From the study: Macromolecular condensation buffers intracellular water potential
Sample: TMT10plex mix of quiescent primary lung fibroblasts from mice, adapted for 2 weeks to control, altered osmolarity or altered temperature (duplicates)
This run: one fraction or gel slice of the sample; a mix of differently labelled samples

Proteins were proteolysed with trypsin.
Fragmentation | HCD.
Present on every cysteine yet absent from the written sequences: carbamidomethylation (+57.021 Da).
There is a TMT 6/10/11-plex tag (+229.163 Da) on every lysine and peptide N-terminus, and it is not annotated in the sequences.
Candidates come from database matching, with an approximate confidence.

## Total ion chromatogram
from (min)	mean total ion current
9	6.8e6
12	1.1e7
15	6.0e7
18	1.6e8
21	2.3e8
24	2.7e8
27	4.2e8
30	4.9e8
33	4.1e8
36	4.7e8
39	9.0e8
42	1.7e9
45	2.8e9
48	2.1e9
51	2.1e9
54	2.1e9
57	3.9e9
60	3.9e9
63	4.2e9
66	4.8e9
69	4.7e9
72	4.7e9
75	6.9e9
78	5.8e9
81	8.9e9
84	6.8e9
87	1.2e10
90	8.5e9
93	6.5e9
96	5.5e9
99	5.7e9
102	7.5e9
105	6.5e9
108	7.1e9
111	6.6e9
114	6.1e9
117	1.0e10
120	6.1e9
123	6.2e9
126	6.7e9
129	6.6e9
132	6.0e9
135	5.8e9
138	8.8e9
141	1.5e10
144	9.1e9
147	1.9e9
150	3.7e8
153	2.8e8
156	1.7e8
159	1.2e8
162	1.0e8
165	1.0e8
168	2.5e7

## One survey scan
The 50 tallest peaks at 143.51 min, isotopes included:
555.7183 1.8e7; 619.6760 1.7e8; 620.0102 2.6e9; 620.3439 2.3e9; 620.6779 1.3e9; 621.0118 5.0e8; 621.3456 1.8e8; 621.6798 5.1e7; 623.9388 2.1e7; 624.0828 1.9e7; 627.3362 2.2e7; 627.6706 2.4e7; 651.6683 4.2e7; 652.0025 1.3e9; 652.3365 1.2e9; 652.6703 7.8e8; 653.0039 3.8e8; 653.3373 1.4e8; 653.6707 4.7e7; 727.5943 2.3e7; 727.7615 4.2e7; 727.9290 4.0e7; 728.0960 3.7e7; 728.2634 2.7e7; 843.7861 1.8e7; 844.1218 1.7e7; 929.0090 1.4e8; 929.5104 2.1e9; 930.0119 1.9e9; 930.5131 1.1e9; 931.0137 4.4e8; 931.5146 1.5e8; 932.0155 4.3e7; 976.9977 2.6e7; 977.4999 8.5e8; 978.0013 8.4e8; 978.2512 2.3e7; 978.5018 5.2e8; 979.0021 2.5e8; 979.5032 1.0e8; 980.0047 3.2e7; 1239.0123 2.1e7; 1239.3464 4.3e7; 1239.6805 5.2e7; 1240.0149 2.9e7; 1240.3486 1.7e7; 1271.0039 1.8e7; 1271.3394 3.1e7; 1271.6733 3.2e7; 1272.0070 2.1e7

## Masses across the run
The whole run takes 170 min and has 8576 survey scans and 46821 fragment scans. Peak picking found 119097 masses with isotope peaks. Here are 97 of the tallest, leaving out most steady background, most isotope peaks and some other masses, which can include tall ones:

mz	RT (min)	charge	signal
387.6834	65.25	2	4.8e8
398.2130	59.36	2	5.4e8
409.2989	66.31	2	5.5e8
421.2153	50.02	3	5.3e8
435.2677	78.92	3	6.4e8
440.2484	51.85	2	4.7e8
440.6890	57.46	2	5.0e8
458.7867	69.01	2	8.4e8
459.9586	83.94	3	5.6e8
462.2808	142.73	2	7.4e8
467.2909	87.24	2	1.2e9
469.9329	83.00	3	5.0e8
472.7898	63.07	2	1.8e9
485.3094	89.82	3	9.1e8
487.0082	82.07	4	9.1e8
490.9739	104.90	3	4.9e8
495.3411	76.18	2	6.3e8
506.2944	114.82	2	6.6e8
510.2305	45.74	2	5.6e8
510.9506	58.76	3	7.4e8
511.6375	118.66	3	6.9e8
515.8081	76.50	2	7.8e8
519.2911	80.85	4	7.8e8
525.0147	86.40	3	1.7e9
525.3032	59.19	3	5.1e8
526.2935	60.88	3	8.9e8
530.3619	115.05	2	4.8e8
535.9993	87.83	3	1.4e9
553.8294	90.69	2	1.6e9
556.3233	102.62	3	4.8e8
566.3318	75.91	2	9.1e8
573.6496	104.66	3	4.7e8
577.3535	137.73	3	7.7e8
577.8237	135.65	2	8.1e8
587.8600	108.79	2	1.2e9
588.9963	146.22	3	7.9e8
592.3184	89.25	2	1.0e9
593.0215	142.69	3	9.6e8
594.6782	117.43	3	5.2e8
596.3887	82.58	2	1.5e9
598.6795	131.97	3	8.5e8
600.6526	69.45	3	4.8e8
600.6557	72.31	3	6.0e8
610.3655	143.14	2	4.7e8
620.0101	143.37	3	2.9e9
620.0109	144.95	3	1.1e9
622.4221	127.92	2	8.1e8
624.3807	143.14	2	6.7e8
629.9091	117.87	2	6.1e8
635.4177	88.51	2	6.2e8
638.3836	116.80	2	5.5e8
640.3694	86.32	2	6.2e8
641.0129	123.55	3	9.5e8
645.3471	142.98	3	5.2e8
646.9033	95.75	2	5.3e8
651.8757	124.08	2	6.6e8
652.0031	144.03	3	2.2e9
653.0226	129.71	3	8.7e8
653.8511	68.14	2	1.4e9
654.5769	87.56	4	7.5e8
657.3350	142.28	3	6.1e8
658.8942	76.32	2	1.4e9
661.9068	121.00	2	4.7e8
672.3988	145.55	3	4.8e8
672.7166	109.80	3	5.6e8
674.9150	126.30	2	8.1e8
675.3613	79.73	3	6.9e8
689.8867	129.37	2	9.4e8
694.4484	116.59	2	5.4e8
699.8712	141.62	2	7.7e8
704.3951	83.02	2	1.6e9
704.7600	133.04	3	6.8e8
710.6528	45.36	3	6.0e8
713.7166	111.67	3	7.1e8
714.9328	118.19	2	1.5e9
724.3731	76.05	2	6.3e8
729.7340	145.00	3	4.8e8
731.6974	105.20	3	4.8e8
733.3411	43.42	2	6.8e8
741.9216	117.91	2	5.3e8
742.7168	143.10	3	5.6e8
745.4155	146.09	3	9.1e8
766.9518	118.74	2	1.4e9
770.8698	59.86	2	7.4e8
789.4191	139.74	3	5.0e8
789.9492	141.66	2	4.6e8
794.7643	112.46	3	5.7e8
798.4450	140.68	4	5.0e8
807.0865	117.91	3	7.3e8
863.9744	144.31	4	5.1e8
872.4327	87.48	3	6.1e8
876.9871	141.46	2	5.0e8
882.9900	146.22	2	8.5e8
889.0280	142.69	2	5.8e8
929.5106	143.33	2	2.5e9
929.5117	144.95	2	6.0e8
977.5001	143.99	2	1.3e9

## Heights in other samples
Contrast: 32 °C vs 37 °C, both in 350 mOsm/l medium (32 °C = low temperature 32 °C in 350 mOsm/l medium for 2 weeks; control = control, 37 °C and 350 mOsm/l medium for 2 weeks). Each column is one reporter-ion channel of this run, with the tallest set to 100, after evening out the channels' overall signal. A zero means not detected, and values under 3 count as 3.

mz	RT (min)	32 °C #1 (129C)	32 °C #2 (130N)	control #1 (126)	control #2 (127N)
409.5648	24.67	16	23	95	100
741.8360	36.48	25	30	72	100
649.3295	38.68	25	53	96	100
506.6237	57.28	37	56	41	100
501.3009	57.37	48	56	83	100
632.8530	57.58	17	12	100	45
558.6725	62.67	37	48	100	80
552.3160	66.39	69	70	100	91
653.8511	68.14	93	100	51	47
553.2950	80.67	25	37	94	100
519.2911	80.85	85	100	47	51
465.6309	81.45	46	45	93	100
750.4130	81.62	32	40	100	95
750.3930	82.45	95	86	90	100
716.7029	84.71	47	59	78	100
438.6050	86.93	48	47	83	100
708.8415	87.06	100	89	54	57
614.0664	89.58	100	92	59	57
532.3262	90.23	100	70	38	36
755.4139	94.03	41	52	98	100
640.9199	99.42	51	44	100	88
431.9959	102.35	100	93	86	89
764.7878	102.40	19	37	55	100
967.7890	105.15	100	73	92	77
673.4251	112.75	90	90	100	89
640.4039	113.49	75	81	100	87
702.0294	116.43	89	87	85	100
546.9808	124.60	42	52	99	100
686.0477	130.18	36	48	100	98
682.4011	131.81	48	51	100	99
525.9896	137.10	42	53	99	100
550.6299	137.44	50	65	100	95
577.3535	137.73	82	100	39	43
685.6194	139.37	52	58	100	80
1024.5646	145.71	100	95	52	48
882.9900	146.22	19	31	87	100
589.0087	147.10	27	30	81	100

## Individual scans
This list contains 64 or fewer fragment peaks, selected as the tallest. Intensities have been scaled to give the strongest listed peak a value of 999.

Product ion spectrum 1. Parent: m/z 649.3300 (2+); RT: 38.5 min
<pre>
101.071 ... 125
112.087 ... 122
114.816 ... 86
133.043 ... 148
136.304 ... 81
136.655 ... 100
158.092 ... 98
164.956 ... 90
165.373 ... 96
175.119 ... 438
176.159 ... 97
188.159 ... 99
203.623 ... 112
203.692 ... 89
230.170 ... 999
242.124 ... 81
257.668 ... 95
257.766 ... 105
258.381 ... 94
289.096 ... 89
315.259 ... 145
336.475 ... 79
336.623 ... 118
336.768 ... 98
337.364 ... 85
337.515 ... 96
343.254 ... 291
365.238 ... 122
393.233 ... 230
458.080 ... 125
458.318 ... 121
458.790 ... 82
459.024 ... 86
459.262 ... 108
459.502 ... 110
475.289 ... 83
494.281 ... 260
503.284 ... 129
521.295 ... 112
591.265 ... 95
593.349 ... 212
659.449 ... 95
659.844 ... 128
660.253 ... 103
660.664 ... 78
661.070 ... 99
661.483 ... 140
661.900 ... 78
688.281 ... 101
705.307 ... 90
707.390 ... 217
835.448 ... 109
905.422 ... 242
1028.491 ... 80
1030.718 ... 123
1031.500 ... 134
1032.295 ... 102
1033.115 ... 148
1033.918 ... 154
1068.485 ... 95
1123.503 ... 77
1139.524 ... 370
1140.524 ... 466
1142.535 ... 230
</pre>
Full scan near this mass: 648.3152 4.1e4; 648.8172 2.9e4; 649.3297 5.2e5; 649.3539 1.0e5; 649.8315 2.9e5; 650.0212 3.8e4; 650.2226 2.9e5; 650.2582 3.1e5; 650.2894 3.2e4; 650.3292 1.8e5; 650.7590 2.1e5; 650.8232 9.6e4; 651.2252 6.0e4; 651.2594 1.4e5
Match: YTVNQCQR (99%)
From: Ceruloplasmin (Cp, Q61147)
Peak labels: 230.17 (cleaved tag), 175.12 (y_1), 494.28 (b_2), 905.42 (y_7), 393.23 (b_1), 707.39 (b_4), 593.35 (b_3), 133.04 (Imm-C(cam)), 101.07 (Imm-Q), 112.09 (Imm-R-NH3), 365.24 (a_1), 835.45 (b_5), 688.28 (y_5-NH3), 158.09 (y_1-NH3), 591.27 (y_4), 705.31 (y_5)

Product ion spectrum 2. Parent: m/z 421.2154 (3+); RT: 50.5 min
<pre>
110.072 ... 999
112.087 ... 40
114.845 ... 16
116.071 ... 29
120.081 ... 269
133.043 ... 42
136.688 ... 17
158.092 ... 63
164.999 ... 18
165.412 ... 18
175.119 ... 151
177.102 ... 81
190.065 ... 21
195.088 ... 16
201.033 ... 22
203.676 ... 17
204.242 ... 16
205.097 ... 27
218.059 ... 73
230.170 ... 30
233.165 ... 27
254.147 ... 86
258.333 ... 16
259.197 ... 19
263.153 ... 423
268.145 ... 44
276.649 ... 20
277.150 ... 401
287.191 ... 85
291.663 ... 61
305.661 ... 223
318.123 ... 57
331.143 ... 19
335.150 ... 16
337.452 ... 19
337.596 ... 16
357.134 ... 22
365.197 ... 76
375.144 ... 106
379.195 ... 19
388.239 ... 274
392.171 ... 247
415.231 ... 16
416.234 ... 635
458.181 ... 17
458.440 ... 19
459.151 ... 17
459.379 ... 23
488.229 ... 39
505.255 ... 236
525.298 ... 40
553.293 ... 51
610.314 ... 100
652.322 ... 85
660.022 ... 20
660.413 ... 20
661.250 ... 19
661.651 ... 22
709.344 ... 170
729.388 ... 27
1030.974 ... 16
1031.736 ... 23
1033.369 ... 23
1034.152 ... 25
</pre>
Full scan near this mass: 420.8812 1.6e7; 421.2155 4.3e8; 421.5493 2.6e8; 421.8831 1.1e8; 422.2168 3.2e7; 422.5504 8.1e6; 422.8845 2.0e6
Match: GEHGFIGCR (99%)
From: Fascin (Fscn1, Q61553)
Peak labels: 110.07 (Imm-H), 416.23 (b_2), 277.15 (b_3++), 388.24 (a_2), 120.08 (Imm-F), 392.17 (y_3), 505.26 (y_4), 305.66 (b_4++), 709.34 (y_6), 175.12 (y_1), 375.14 (y_3-NH3), 610.31 (b_4), 287.19 (b_1), 652.32 (y_5), 177.10 (int(GF-CO)), 218.06 (int(GC)), 158.09 (y_1-NH3), 318.12 (y_2-NH3), 553.29 (b_3), 268.15 (b_3-H2O++), 133.04 (Imm-C(cam)), 112.09 (Imm-R-NH3), 525.30 (a_3), 488.23 (y_8++), 230.17 (cleaved tag), 205.10 (int(GF)), 190.07 (int(GC-CO)), 379.20 (b_5++), 259.20 (a_1), 331.14 (int(IGC)), 195.09 (int(HG)), 335.15 (y_2)

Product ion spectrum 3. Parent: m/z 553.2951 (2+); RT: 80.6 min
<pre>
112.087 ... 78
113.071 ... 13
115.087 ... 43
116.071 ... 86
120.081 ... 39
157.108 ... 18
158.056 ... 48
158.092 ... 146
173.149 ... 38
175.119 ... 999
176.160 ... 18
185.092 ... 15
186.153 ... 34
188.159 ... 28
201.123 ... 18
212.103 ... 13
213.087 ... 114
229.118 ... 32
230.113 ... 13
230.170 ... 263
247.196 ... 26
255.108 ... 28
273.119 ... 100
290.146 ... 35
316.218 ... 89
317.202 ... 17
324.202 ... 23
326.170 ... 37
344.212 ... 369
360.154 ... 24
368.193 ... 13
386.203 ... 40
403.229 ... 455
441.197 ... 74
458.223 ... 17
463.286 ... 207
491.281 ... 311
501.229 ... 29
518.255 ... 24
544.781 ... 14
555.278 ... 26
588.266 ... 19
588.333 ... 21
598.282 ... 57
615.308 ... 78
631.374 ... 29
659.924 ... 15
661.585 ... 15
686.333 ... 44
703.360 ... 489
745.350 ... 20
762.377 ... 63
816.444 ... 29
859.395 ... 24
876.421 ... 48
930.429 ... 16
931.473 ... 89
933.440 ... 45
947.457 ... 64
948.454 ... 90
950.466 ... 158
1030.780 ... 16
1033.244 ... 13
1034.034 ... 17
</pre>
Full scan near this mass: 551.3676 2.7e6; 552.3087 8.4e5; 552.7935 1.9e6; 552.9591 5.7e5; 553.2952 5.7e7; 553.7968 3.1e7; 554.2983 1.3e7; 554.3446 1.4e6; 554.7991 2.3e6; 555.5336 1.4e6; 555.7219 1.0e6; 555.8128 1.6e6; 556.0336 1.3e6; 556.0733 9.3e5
Match: NFPDLDR (99%)
From: Carboxypeptidase E (Cpe, Q00493)
Peak labels: 175.12 (y_1), 703.36 (b_4), 403.23 (y_3), 344.21 (b_1), 491.28 (b_2), 230.17 (cleaved tag), 463.29 (a_2), 158.09 (y_1-NH3), 213.09 (int(PD)), 273.12 (y_2-NH3), 316.22 (a_1), 931.47 (b_6), 112.09 (Imm-R-NH3), 615.31 (y_5), 441.20 (int(PDLD)), 762.38 (y_6), 598.28 (y_5-NH3), 686.33 (b_4-NH3), 386.20 (y_3-NH3), 120.08 (Imm-F), 326.17 (int(PDL)), 290.15 (y_2), 229.12 (int(DL)), 501.23 (y_4-NH3), 816.44 (b_5), 518.26 (y_4), 360.15 (int(FPD)), 588.33 (b_3), 745.35 (y_6-NH3), 157.11 (y_1-H2O), 201.12 (int(DL-CO)), 185.09 (int(PD-CO)), 544.78 (precursor-NH3++)

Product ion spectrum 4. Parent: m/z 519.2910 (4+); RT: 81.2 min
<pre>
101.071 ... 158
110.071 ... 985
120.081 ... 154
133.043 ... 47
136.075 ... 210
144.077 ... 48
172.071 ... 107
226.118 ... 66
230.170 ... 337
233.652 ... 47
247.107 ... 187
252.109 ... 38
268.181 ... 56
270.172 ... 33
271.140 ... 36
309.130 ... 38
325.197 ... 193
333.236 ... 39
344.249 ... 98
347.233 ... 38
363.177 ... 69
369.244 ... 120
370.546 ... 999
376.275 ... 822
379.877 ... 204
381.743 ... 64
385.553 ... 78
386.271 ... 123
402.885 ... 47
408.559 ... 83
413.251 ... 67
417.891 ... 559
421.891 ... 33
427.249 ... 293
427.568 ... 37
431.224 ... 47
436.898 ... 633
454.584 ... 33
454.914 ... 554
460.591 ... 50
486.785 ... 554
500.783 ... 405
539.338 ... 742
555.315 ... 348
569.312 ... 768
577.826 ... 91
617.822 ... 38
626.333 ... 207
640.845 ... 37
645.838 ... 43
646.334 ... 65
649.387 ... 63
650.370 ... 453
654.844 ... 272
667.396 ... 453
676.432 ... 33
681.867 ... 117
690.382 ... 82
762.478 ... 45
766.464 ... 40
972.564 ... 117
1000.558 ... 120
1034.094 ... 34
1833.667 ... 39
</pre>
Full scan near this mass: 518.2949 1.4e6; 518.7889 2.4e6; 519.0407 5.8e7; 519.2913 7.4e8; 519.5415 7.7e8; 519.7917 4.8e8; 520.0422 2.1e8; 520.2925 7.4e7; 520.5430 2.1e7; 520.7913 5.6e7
Match: RPPLCFHNGVQYK (99%)
From: Thrombospondin-1 (Thbs1, P35441)
Peak labels: 110.07 (Imm-H), 376.28 (y_1), 569.31 (b_7++), 539.34 (y_2), 436.90 (b_9+++), 417.89 (b_8+++), 650.37 (y_3-NH3), 667.40 (y_3), 500.78 (b_6++), 230.17 (cleaved tag), 427.25 (b_5++), 654.84 (b_9++), 136.08 (Imm-Y), 626.33 (b_8++), 379.88 (b_7+++), 101.07 (Imm-Q), 120.08 (Imm-F), 386.27 (b_1), 1000.56 (b_6), 972.56 (a_6), 172.07 (int(NG)), 646.33 (b_9-NH3++), 649.39 (y_3-H2O), 144.08 (int(NG-CO)), 133.04 (Imm-C(cam)), 233.65 (b_2-NH3++), 645.84 (b_9-H2O++), 766.46 (y_4), 252.11 (int(HN)), 347.23 (b_4++), 617.82 (b_8-NH3++), 309.13 (int(HNG)), 271.14 (int(NGV)), 676.43 (b_4-NH3), 270.17 (y_2++)

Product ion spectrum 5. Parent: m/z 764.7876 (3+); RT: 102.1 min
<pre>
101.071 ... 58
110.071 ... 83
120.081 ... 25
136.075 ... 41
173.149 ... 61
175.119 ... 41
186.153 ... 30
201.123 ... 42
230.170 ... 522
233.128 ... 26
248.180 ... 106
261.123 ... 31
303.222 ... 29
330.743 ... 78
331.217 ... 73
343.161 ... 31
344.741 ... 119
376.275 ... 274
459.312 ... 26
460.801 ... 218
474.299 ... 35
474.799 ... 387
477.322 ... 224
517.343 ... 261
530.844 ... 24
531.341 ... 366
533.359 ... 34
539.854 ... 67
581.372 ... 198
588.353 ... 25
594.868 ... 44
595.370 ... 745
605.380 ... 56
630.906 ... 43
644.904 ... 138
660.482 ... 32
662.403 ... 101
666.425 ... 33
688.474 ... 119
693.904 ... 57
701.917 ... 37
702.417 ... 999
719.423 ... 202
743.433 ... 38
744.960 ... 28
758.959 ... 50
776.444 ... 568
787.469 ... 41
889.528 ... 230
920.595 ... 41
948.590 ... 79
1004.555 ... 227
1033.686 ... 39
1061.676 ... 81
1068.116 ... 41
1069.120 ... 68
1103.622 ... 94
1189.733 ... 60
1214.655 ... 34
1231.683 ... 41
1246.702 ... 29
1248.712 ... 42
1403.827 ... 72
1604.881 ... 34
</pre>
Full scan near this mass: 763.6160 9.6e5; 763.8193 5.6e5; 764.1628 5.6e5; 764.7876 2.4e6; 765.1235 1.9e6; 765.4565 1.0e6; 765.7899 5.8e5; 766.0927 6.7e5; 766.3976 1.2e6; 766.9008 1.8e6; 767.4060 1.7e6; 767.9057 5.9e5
Match: TKPYIQVDIGGGQTK (99%)
From: Endoplasmic reticulum chaperone BiP (Hspa5, P20029)
Peak labels: 702.42 (b_8++), 595.37 (b_6++), 776.44 (y_6), 230.17 (cleaved tag), 474.80 (b_4++), 531.34 (b_5++), 376.28 (y_1), 889.53 (y_7), 1004.56 (y_8), 477.32 (y_2), 719.42 (y_5), 644.90 (b_7++), 344.74 (b_2++), 688.47 (b_2), 662.40 (y_4), 1103.62 (y_9), 1061.68 (b_5), 948.59 (b_4), 331.22 (b_1), 1403.83 (b_8), 1189.73 (b_6), 101.07 (Imm-Q), 693.90 (b_8-NH3++), 605.38 (y_3), 758.96 (b_9++), 1231.68 (y_10), 136.08 (Imm-Y), 787.47 (b_10++), 920.60 (a_4), 1033.69 (a_5), 1214.66 (y_10-NH3), 1604.88 (y_13), 660.48 (a_2), 343.16 (int(QVD)), 261.12 (int(PY)), 303.22 (a_1), 233.13 (int(PY-CO)), 459.31 (y_2-H2O), 588.35 (y_3-NH3)

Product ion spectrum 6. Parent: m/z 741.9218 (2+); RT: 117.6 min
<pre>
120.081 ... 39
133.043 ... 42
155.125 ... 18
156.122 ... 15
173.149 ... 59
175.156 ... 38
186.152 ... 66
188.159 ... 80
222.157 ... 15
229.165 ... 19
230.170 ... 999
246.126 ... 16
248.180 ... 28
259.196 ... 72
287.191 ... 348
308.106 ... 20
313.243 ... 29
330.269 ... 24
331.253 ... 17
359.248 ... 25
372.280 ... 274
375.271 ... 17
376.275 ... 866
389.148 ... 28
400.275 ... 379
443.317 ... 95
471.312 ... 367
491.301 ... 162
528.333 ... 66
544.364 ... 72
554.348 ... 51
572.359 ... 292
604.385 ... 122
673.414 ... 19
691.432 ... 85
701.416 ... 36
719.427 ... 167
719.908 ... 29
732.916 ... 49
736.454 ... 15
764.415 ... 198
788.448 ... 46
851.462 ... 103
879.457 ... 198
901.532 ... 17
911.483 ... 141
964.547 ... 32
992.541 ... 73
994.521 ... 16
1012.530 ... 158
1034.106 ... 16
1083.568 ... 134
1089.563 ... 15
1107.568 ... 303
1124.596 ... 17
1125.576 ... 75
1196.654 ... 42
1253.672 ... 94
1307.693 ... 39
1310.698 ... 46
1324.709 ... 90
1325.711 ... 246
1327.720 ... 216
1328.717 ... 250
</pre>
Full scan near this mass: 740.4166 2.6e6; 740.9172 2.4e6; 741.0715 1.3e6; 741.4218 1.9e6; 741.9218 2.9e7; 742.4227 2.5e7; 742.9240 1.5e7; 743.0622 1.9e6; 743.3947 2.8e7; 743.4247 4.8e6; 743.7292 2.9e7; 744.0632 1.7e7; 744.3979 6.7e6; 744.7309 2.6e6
Match: GLATFCLDK (99%)
From: Membrane-associated progesterone receptor component 1 (Pgrmc1, O55022) (or a close relative)
Peak labels: 230.17 (cleaved tag), 376.28 (y_1), 400.28 (b_2), 471.31 (b_3), 287.19 (b_1), 1107.57 (b_8), 572.36 (b_4), 372.28 (a_2), 764.42 (y_4), 879.46 (b_6), 719.43 (b_5), 491.30 (y_2), 1012.53 (y_6), 911.48 (y_5), 1083.57 (y_7), 604.39 (y_3), 851.46 (a_6), 443.32 (a_3), 691.43 (a_5), 992.54 (b_7), 544.36 (a_4), 259.20 (a_1), 554.35 (b_4-H2O), 732.92 (precursor-H2O++), 1196.65 (y_8), 133.04 (Imm-C(cam)), 120.08 (Imm-F), 701.42 (b_5-H2O), 964.55 (a_7), 389.15 (int(CLD)), 359.25 (y_1-NH3), 308.11 (int(FC)), 994.52 (y_6-H2O), 1089.56 (b_8-H2O)

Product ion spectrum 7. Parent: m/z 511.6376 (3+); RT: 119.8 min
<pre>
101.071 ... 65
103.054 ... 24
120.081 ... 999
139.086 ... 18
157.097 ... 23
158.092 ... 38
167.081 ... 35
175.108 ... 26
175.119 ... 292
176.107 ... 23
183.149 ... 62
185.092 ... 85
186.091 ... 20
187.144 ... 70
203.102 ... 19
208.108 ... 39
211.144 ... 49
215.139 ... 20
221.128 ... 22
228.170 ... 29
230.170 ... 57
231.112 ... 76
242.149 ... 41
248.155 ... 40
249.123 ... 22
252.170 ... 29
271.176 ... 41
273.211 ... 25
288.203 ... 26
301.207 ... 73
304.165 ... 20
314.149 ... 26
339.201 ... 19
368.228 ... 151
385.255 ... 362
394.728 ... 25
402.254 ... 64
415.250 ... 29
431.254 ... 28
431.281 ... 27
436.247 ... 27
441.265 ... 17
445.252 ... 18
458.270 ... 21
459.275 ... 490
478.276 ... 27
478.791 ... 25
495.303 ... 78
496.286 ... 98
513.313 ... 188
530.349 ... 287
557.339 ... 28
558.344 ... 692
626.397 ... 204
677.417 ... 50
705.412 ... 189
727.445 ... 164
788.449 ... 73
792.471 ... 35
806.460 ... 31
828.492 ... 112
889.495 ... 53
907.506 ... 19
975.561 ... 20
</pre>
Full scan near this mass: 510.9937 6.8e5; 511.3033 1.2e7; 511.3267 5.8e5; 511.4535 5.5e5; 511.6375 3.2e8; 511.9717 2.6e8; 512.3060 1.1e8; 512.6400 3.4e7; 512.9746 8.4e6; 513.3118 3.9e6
Match: ATGVFTTLQPLR (99%)
From: Fibronectin (Fn1, P11276)
Peak labels: 120.08 (Imm-F), 558.34 (b_4), 459.28 (b_3), 385.26 (y_3), 175.12 (y_1), 530.35 (a_4), 626.40 (y_5), 705.41 (b_5), 513.31 (y_4), 727.45 (y_6), 368.23 (y_3-NH3), 828.49 (y_7), 496.29 (y_4-NH3), 185.09 (int(TT-H2O)), 495.30 (y_4-H2O), 231.11 (int(FT-H2O)), 301.21 (b_1), 788.45 (b_6-H2O), 187.14 (int(TL-CO)), 101.07 (Imm-Q), 402.25 (b_2), 183.15 (int(PL-CO)), 230.17 (cleaved tag), 889.50 (b_7-H2O), 677.42 (a_5), 211.14 (int(PL)), 271.18 (y_2-NH3), 242.15 (int(LQ)), 158.09 (y_1-NH3), 806.46 (b_6), 431.28 (a_3), 175.11 (int(TT-CO)), 288.20 (y_2), 273.21 (a_1), 157.10 (int(GV)), 221.13 (int(FT-CO)), 249.12 (int(FT)), 304.17 (int(GVF)), 975.56 (y_8), 215.14 (int(TL)), 203.10 (int(TT)), 339.20 (int(LQP)), 907.51 (b_7), 441.27 (b_3-H2O)

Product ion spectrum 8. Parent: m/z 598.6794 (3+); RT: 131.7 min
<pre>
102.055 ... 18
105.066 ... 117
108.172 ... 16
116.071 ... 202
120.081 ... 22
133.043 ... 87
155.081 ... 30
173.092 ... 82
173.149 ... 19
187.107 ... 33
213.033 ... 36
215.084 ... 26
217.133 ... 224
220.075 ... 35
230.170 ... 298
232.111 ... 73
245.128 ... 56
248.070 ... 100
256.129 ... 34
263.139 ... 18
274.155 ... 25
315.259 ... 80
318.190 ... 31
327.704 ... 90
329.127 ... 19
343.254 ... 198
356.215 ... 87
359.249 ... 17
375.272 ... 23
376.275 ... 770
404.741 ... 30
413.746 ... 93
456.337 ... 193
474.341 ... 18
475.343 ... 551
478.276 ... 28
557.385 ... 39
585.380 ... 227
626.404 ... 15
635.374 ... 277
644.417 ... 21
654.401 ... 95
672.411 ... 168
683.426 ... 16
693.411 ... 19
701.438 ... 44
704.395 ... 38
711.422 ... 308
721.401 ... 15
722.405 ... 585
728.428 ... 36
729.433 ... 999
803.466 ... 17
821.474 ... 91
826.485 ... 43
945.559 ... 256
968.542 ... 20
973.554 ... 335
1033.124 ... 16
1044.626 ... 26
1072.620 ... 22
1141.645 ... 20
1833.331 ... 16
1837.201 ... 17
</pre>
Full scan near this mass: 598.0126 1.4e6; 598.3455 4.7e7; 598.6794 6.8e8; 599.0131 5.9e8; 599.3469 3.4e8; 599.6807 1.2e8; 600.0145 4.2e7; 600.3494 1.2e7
Match: ILESGPFVSCVK (99%)
From: Serotransferrin (TF, Q29443, Bos taurus), a common contaminant
Peak labels: 729.43 (b_5), 376.28 (y_1), 722.41 (y_4), 475.34 (y_2), 973.55 (b_7), 711.42 (b_5-H2O), 230.17 (cleaved tag), 635.37 (y_3), 945.56 (a_7), 585.38 (b_3), 217.13 (int(PF-CO)), 343.25 (b_1), 456.34 (b_2), 672.41 (b_4), 248.07 (int(SC)), 654.40 (b_4-H2O), 821.47 (y_5), 133.04 (Imm-C(cam)), 315.26 (a_1), 245.13 (int(PF)), 701.44 (a_5), 826.49 (b_6), 557.39 (a_3), 704.40 (y_4-H2O), 220.08 (int(SC-CO)), 187.11 (int(VS)), 318.19 (y_3++), 155.08 (int(GP)), 1044.63 (a_8), 1072.62 (b_8), 120.08 (Imm-F), 644.42 (a_4), 968.54 (y_6), 1141.65 (b_9-H2O), 102.06 (Imm-E), 803.47 (y_5-H2O), 359.25 (y_1-NH3)

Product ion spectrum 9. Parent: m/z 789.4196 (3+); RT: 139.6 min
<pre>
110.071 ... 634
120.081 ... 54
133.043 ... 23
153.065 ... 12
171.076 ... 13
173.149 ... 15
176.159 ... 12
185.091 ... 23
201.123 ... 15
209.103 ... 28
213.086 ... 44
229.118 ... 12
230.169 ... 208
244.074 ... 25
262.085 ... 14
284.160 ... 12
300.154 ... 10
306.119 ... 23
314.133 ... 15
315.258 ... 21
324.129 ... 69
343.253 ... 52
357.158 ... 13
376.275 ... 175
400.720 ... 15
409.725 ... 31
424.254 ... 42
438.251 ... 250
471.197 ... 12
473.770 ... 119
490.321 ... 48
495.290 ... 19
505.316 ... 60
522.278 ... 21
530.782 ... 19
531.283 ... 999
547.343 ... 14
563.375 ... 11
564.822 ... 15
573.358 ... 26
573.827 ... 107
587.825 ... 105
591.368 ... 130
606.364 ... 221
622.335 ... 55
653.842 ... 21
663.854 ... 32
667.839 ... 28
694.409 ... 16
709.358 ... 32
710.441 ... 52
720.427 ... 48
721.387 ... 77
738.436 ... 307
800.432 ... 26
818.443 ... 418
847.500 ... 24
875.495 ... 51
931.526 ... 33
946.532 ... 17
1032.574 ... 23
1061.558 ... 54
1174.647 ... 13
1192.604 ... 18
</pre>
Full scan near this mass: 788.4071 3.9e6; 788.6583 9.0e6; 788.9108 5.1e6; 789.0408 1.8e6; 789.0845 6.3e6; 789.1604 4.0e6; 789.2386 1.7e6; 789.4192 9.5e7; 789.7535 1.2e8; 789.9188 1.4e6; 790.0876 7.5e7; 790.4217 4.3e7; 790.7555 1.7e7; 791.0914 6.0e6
Match: LFTFHADICTLPDTEK (99%)
From: Albumin (ALB, P02769, Bos taurus), a common contaminant
Peak labels: 531.28 (b_7++), 110.07 (Imm-H), 818.44 (y_5), 738.44 (b_4), 438.25 (b_5++), 606.36 (y_3), 230.17 (cleaved tag), 376.28 (y_1), 591.37 (b_3), 473.77 (b_6++), 587.83 (b_8++), 721.39 (y_4), 324.13 (int(HAD)), 505.32 (y_2), 120.08 (Imm-F), 1061.56 (b_7), 343.25 (b_1), 710.44 (a_4), 875.50 (b_5), 720.43 (b_4-H2O), 490.32 (b_2), 213.09 (int(PD)), 931.53 (y_6), 709.36 (b_10-H2O++), 409.73 (y_5++), 667.84 (b_9++), 209.10 (int(HA)), 573.36 (b_3-H2O), 800.43 (y_5-H2O), 244.07 (int(CT-H2O)), 847.50 (a_5), 1032.57 (y_7), 133.04 (Imm-C(cam)), 185.09 (int(PD-CO)), 315.26 (a_1), 522.28 (b_7-H2O++), 1192.60 (y_8), 946.53 (b_6), 201.12 (int(DI-CO)), 400.72 (y_5-H2O++), 314.13 (int(PDT)), 262.09 (int(CT)), 1174.65 (b_8), 471.20 (int(FHAD)), 229.12 (int(DI)), 563.38 (a_3), 300.15 (int(ADI))

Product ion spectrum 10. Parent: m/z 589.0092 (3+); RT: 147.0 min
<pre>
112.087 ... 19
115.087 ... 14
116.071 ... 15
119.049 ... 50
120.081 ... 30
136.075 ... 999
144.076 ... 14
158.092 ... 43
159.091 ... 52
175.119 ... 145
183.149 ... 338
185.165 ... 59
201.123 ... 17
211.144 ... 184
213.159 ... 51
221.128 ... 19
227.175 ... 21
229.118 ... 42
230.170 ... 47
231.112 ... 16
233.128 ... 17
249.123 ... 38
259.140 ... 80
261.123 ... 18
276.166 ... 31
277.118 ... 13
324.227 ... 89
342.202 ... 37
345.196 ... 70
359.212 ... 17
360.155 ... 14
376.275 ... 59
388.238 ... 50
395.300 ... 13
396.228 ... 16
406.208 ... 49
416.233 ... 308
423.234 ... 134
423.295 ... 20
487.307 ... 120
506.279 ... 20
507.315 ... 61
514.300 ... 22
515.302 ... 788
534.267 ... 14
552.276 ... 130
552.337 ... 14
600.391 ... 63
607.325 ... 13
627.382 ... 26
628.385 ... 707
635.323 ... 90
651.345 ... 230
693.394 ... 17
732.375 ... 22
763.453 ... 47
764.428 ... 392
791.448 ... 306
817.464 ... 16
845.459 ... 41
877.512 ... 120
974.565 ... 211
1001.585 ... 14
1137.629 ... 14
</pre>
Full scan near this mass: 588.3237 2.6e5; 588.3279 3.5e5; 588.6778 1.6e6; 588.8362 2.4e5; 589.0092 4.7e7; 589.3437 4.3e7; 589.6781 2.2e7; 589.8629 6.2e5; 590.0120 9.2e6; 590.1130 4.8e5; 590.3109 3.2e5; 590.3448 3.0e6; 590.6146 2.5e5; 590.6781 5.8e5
Match: DAVIYPILVEFTR (99%)
From: Hypoxia up-regulated protein 1 (Hyou1, Q9JKR6)
Peak labels: 136.08 (Imm-Y), 515.30 (b_3), 628.39 (b_4), 764.43 (y_6), 183.15 (int(PI-CO)), 416.23 (b_2), 791.45 (b_5), 651.35 (y_5), 974.57 (y_8), 211.14 (int(PI)), 175.12 (y_1), 423.23 (y_3), 552.28 (y_4), 487.31 (a_3), 877.51 (y_7), 324.23 (int(PIL)), 259.14 (y_2-NH3), 345.20 (b_1), 600.39 (a_4), 185.17 (int(VI-CO)), 213.16 (int(VI)), 388.24 (a_2), 406.21 (y_3-NH3), 763.45 (a_5), 230.17 (cleaved tag), 158.09 (y_1-NH3), 229.12 (int(VE)), 249.12 (int(FT)), 342.20 (int(LVE)), 276.17 (y_2), 120.08 (Imm-F), 227.18 (int(IL)), 423.30 (int(PILV)), 112.09 (Imm-R-NH3), 221.13 (int(FT-CO)), 261.12 (int(YP)), 233.13 (int(YP-CO)), 201.12 (int(VE-CO)), 231.11 (int(FT-H2O)), 1001.59 (b_7), 534.27 (y_4-H2O), 552.34 (int(PILVE)), 1137.63 (y_9), 277.12 (int(EF))
Probably co-isolated: EFEPLLNWMK, 3+, precursor 589.00. Ions: 376.28 (y_1), 506.28 (b_2), 507.32 (y_2), 635.32 (b_3), 693.39 (y_3), 732.38 (b_4), 845.46 (b_5)

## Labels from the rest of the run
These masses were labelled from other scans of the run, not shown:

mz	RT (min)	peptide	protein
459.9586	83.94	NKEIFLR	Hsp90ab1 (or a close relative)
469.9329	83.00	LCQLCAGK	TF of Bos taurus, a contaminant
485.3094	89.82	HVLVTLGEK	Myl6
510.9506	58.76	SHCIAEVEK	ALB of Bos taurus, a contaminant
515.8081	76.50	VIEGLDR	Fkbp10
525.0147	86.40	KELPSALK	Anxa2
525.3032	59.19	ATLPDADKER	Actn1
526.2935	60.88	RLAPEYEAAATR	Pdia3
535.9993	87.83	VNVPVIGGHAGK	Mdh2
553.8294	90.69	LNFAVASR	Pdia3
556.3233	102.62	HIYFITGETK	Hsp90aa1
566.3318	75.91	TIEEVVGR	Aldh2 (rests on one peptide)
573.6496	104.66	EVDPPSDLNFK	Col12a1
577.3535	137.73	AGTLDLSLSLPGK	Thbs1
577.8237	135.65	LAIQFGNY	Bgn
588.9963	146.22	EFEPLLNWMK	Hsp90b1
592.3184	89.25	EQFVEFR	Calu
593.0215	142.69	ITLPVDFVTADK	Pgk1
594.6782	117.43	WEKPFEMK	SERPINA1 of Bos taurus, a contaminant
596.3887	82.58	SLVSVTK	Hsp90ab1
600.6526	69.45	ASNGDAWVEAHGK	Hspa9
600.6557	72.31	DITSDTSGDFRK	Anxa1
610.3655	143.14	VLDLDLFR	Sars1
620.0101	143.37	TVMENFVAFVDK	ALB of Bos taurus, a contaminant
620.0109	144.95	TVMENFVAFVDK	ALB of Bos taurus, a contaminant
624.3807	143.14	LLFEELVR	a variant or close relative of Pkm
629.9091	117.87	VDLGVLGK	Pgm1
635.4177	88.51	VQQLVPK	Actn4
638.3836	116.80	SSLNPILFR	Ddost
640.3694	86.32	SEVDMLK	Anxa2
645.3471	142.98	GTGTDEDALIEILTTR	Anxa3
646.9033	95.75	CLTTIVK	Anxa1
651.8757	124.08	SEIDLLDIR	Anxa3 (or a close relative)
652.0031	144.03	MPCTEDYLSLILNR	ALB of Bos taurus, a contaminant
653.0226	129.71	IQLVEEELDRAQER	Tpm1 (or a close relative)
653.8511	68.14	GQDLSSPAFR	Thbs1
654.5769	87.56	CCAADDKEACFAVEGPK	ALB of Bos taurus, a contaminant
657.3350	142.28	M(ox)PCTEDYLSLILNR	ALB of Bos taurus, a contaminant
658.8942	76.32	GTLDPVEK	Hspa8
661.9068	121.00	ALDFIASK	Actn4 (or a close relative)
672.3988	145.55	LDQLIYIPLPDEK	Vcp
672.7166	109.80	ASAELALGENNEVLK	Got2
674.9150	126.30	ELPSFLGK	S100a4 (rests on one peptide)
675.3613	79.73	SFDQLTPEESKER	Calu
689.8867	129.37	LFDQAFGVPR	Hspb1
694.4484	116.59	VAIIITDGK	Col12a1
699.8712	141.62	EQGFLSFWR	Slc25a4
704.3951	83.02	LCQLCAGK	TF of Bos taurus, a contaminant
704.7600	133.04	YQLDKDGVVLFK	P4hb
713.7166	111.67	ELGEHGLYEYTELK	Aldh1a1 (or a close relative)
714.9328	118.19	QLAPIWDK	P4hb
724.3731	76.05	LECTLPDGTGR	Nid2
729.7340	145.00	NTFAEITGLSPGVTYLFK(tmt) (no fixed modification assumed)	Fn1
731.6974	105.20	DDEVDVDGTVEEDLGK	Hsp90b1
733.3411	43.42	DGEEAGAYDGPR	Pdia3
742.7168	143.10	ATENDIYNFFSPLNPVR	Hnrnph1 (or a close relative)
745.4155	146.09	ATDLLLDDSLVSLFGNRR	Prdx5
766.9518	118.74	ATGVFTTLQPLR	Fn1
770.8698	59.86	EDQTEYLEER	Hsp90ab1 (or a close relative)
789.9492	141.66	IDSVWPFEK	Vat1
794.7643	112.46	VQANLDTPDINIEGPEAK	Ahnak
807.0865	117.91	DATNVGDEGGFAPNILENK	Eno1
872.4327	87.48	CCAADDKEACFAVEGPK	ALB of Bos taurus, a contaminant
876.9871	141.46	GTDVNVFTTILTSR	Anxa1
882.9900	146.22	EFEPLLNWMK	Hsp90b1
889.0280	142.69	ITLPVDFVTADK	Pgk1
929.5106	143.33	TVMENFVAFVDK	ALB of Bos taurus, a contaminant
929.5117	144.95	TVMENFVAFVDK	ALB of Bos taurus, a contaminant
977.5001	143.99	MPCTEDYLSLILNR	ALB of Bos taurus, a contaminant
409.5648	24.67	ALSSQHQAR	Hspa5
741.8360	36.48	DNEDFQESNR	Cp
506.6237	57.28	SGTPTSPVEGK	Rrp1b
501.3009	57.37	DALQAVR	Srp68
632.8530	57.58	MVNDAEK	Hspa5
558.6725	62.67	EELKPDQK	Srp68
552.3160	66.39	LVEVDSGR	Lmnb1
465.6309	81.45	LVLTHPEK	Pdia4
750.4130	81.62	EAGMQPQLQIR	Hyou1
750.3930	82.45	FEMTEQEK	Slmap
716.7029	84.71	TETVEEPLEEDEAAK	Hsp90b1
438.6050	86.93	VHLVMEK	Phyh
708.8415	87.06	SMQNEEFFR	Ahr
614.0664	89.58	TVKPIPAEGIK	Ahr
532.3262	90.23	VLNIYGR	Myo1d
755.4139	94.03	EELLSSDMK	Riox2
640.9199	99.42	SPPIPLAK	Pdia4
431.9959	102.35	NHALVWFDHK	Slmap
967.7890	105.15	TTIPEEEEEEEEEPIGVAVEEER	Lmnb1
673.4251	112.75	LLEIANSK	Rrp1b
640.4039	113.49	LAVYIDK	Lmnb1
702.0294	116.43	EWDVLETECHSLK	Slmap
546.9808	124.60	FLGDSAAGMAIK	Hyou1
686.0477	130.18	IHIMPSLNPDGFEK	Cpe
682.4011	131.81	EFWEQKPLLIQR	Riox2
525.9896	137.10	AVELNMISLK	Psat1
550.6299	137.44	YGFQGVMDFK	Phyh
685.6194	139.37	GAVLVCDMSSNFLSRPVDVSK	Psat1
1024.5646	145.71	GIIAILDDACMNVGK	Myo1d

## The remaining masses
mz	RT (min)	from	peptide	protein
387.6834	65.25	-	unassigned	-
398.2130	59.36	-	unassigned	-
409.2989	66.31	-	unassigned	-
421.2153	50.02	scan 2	GEHGFIGCR	Fscn1
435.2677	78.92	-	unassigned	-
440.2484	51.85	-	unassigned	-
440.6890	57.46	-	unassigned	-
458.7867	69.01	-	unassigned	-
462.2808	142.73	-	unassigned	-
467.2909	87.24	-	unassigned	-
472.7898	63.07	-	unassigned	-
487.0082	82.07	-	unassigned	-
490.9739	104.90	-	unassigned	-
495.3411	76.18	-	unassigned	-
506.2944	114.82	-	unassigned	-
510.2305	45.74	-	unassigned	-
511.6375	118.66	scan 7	ATGVFTTLQPLR	Fn1
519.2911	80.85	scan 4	RPPLCFHNGVQYK	Thbs1
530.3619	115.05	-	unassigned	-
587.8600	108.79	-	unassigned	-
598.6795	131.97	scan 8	ILESGPFVSCVK	TF of Bos taurus, a contaminant
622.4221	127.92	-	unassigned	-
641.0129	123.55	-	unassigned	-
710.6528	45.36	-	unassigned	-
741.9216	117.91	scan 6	GLATFCLDK	Pgrmc1 (or a close relative)
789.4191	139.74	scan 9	LFTFHADICTLPDTEK	ALB of Bos taurus, a contaminant
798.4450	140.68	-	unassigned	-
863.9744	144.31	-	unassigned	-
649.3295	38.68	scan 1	YTVNQCQR	Cp
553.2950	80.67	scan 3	NFPDLDR	Cpe
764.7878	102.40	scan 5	TKPYIQVDIGGGQTK	Hspa5
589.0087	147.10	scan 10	DAVIYPILVEFTR	Hyou1

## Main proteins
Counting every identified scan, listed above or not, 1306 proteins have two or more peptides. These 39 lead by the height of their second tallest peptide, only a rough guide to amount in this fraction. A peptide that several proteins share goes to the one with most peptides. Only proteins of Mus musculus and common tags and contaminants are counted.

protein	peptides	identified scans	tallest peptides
Albumin (ALB, P02769, Bos taurus), a common contaminant	42	396	2.9e9 2.2e9 7.5e8
Thrombospondin-1 (Thbs1, P35441)	16	125	2.1e9 1.4e9 7.8e8
Protein disulfide-isomerase A3 (Pdia3, P27773)	20	129	1.6e9 8.9e8 6.8e8
Serotransferrin (TF, Q29443, Bos taurus), a common contaminant	23	90	1.6e9 8.5e8 1.5e8
Glyceraldehyde-3-phosphate dehydrogenase (Gapdh, P16858)	19	242	2.9e9 8.3e8 5.3e8
Heat shock protein HSP 90-beta (Hsp90ab1, P11499)	15	84	1.5e9 7.4e8 5.6e8
Calumenin (Calu, O35887)	8	28	1.0e9 6.9e8 3.8e8
Protein disulfide-isomerase (P4hb, P09103)	11	73	1.5e9 6.8e8 9.0e7
Annexin A2 (Anxa2, P07356)	9	50	1.7e9 6.2e8 2.7e8
Annexin A1 (Anxa1, P10107)	9	18	6.0e8 5.3e8 5.0e8
Annexin A3 (Anxa3, O35639)	9	18	6.6e8 5.2e8 9.7e7
Fibronectin (Fn1, P11276)	44	241	1.4e9 4.8e8 4.1e8
Endoplasmin (Hsp90b1, P08113)	11	89	8.5e8 4.8e8 3.7e8
Collagen alpha-1(XII) chain (Col12a1, Q60847)	34	163	5.4e8 4.7e8 3.9e8
Alpha-actinin-4 (Actn4, P57780)	10	87	6.2e8 4.7e8 4.2e8
Aspartate aminotransferase, mitochondrial (Got2, P05202)	7	43	5.6e8 4.2e8 3.4e8
Myosin-10 (Myh10, Q61879)	15	48	1.0e9 4.0e8 2.5e8
Tropomyosin 1, alpha (Tpm1, F8WID5)	8	22	8.7e8 4.0e8 7.5e7
Fascin (Fscn1, Q61553)	4	30	5.3e8 3.9e8 8.4e7
Basement membrane-specific heparan sulfate proteoglycan core protein (Hspg2, Q05793)	25	98	4.3e8 3.8e8 3.8e8
Tenascin (Tnc, Q80YX1)	8	16	4.6e8 3.7e8 7.0e7
AHNAK nucleoprotein (Ahnak, E9Q616)	27	78	5.7e8 3.5e8 3.3e8
Transitional endoplasmic reticulum ATPase (Vcp, Q01853)	8	20	4.8e8 3.3e8 1.2e8
Dolichyl-diphosphooligosaccharide--protein glycosyltransferase 48 kDa subunit (Ddost, O54734)	2	10	5.5e8 3.3e8
Isocitrate dehydrogenase [NADP], mitochondrial (Idh2, P54071)	6	27	3.9e8 3.2e8 4.8e7
Membrane-associated progesterone receptor component 1 (Pgrmc1, O55022)	5	11	5.3e8 3.2e8 7.5e7
Myosin-9 (Myh9, Q8VDD5)	33	103	3.5e8 3.1e8 2.6e8
Stress-70 protein, mitochondrial (Hspa9, P38647)	6	19	4.8e8 3.0e8 4.8e7
Filamin-A (Flna, Q8BTM8)	21	46	3.9e8 2.9e8 2.2e8
Phosphoglucomutase-1 (Pgm1, Q9D0F9)	5	25	6.1e8 2.8e8 1.3e8
Myosin light polypeptide 6 (Myl6, Q60605)	3	42	9.1e8 2.7e8 2.0e6
Vimentin (Vim, P20152)	15	28	3.6e8 2.7e8 2.3e8
Transgelin (Tagln, P37804)	5	70	4.4e8 2.6e8 1.4e8
Filamin-B (Flnb, Q80X90)	12	27	4.1e8 2.6e8 1.6e8
Heterogeneous nuclear ribonucleoproteins A2/B1 (Hnrnpa2b1, O88569)	6	12	2.2e8 2.2e8 9.5e6
T-complex protein 1 subunit theta (Cct8, P42932)	4	7	4.1e8 2.2e8 1.9e8
Heat shock protein beta-1 (Hspb1, P14602)	5	14	9.4e8 2.1e8 4.6e6
NK13 (Serpinb6b, O08804)	2	9	2.9e8 2.1e8
Phosphoglycerate kinase 1 (Pgk1, P09411)	13	26	9.6e8 2.0e8 1.9e8

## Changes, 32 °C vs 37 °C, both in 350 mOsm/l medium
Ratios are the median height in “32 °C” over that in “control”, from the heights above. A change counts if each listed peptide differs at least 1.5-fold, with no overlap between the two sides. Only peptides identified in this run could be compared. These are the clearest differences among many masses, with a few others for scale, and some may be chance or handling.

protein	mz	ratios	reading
Unconventional myosin-Id (Myo1d, Q5SYD0)	532.3262, 1024.5646	2.3, 1.9	more in 32 °C
Thrombospondin-1 (Thbs1, P35441)	653.8511, 519.2911, 577.3535	1.97, 1.9, 2.2	more in 32 °C
Aryl hydrocarbon receptor (Ahr, P30561)	708.8415, 614.0664	1.7, 1.7	more in 32 °C
Sarcolemmal membrane-associated protein (Slmap, Q3URD3)	702.0294, 750.3930, 431.9959	0.95, 0.95, 1.1	not clearly different
Lamin-B1 (Lmnb1, P14733)	640.4039, 552.3160, 967.7890	0.83, 0.73, 1	not clearly different
Ribosomal RNA processing protein 1 homolog B (Rrp1b, Q91YK2)	673.4251, 506.6237	0.95, 0.66	not clearly different
Phytanoyl-CoA dioxygenase, peroxisomal (Phyh, O35386)	438.6050, 550.6299	0.52, 0.59	less in 32 °C
Phosphoserine aminotransferase (Psat1, Q99K85)	525.9896, 685.6194	0.48, 0.61	less in 32 °C
Signal recognition particle subunit SRP68 (Srp68, Q8BMA6)	501.3009, 558.6725	0.57, 0.47	less in 32 °C
Protein disulfide-isomerase A4 (Pdia4, P08003)	640.9199, 465.6309	0.51, 0.47	less in 32 °C
Ribosomal oxygenase 2 (Riox2, Q8CD15)	682.4011, 755.4139	0.497, 0.47	less in 32 °C
Endoplasmin (Hsp90b1, P08113)	882.9900, 716.7029	0.27, 0.6	less in 32 °C
Carboxypeptidase E (Cpe, Q00493)	553.2950, 686.0477	0.32, 0.42	less in 32 °C
Hypoxia up-regulated protein 1 (Hyou1, Q9JKR6)	589.0087, 546.9808, 750.4130	0.31, 0.47, 0.37	less in 32 °C
Ceruloplasmin (Cp, Q61147)	649.3295, 741.8360	0.4, 0.32	less in 32 °C
Endoplasmic reticulum chaperone BiP (Hspa5, P20029)	764.7878, 632.8530, 409.5648	0.36, 0.2, 0.2	less in 32 °C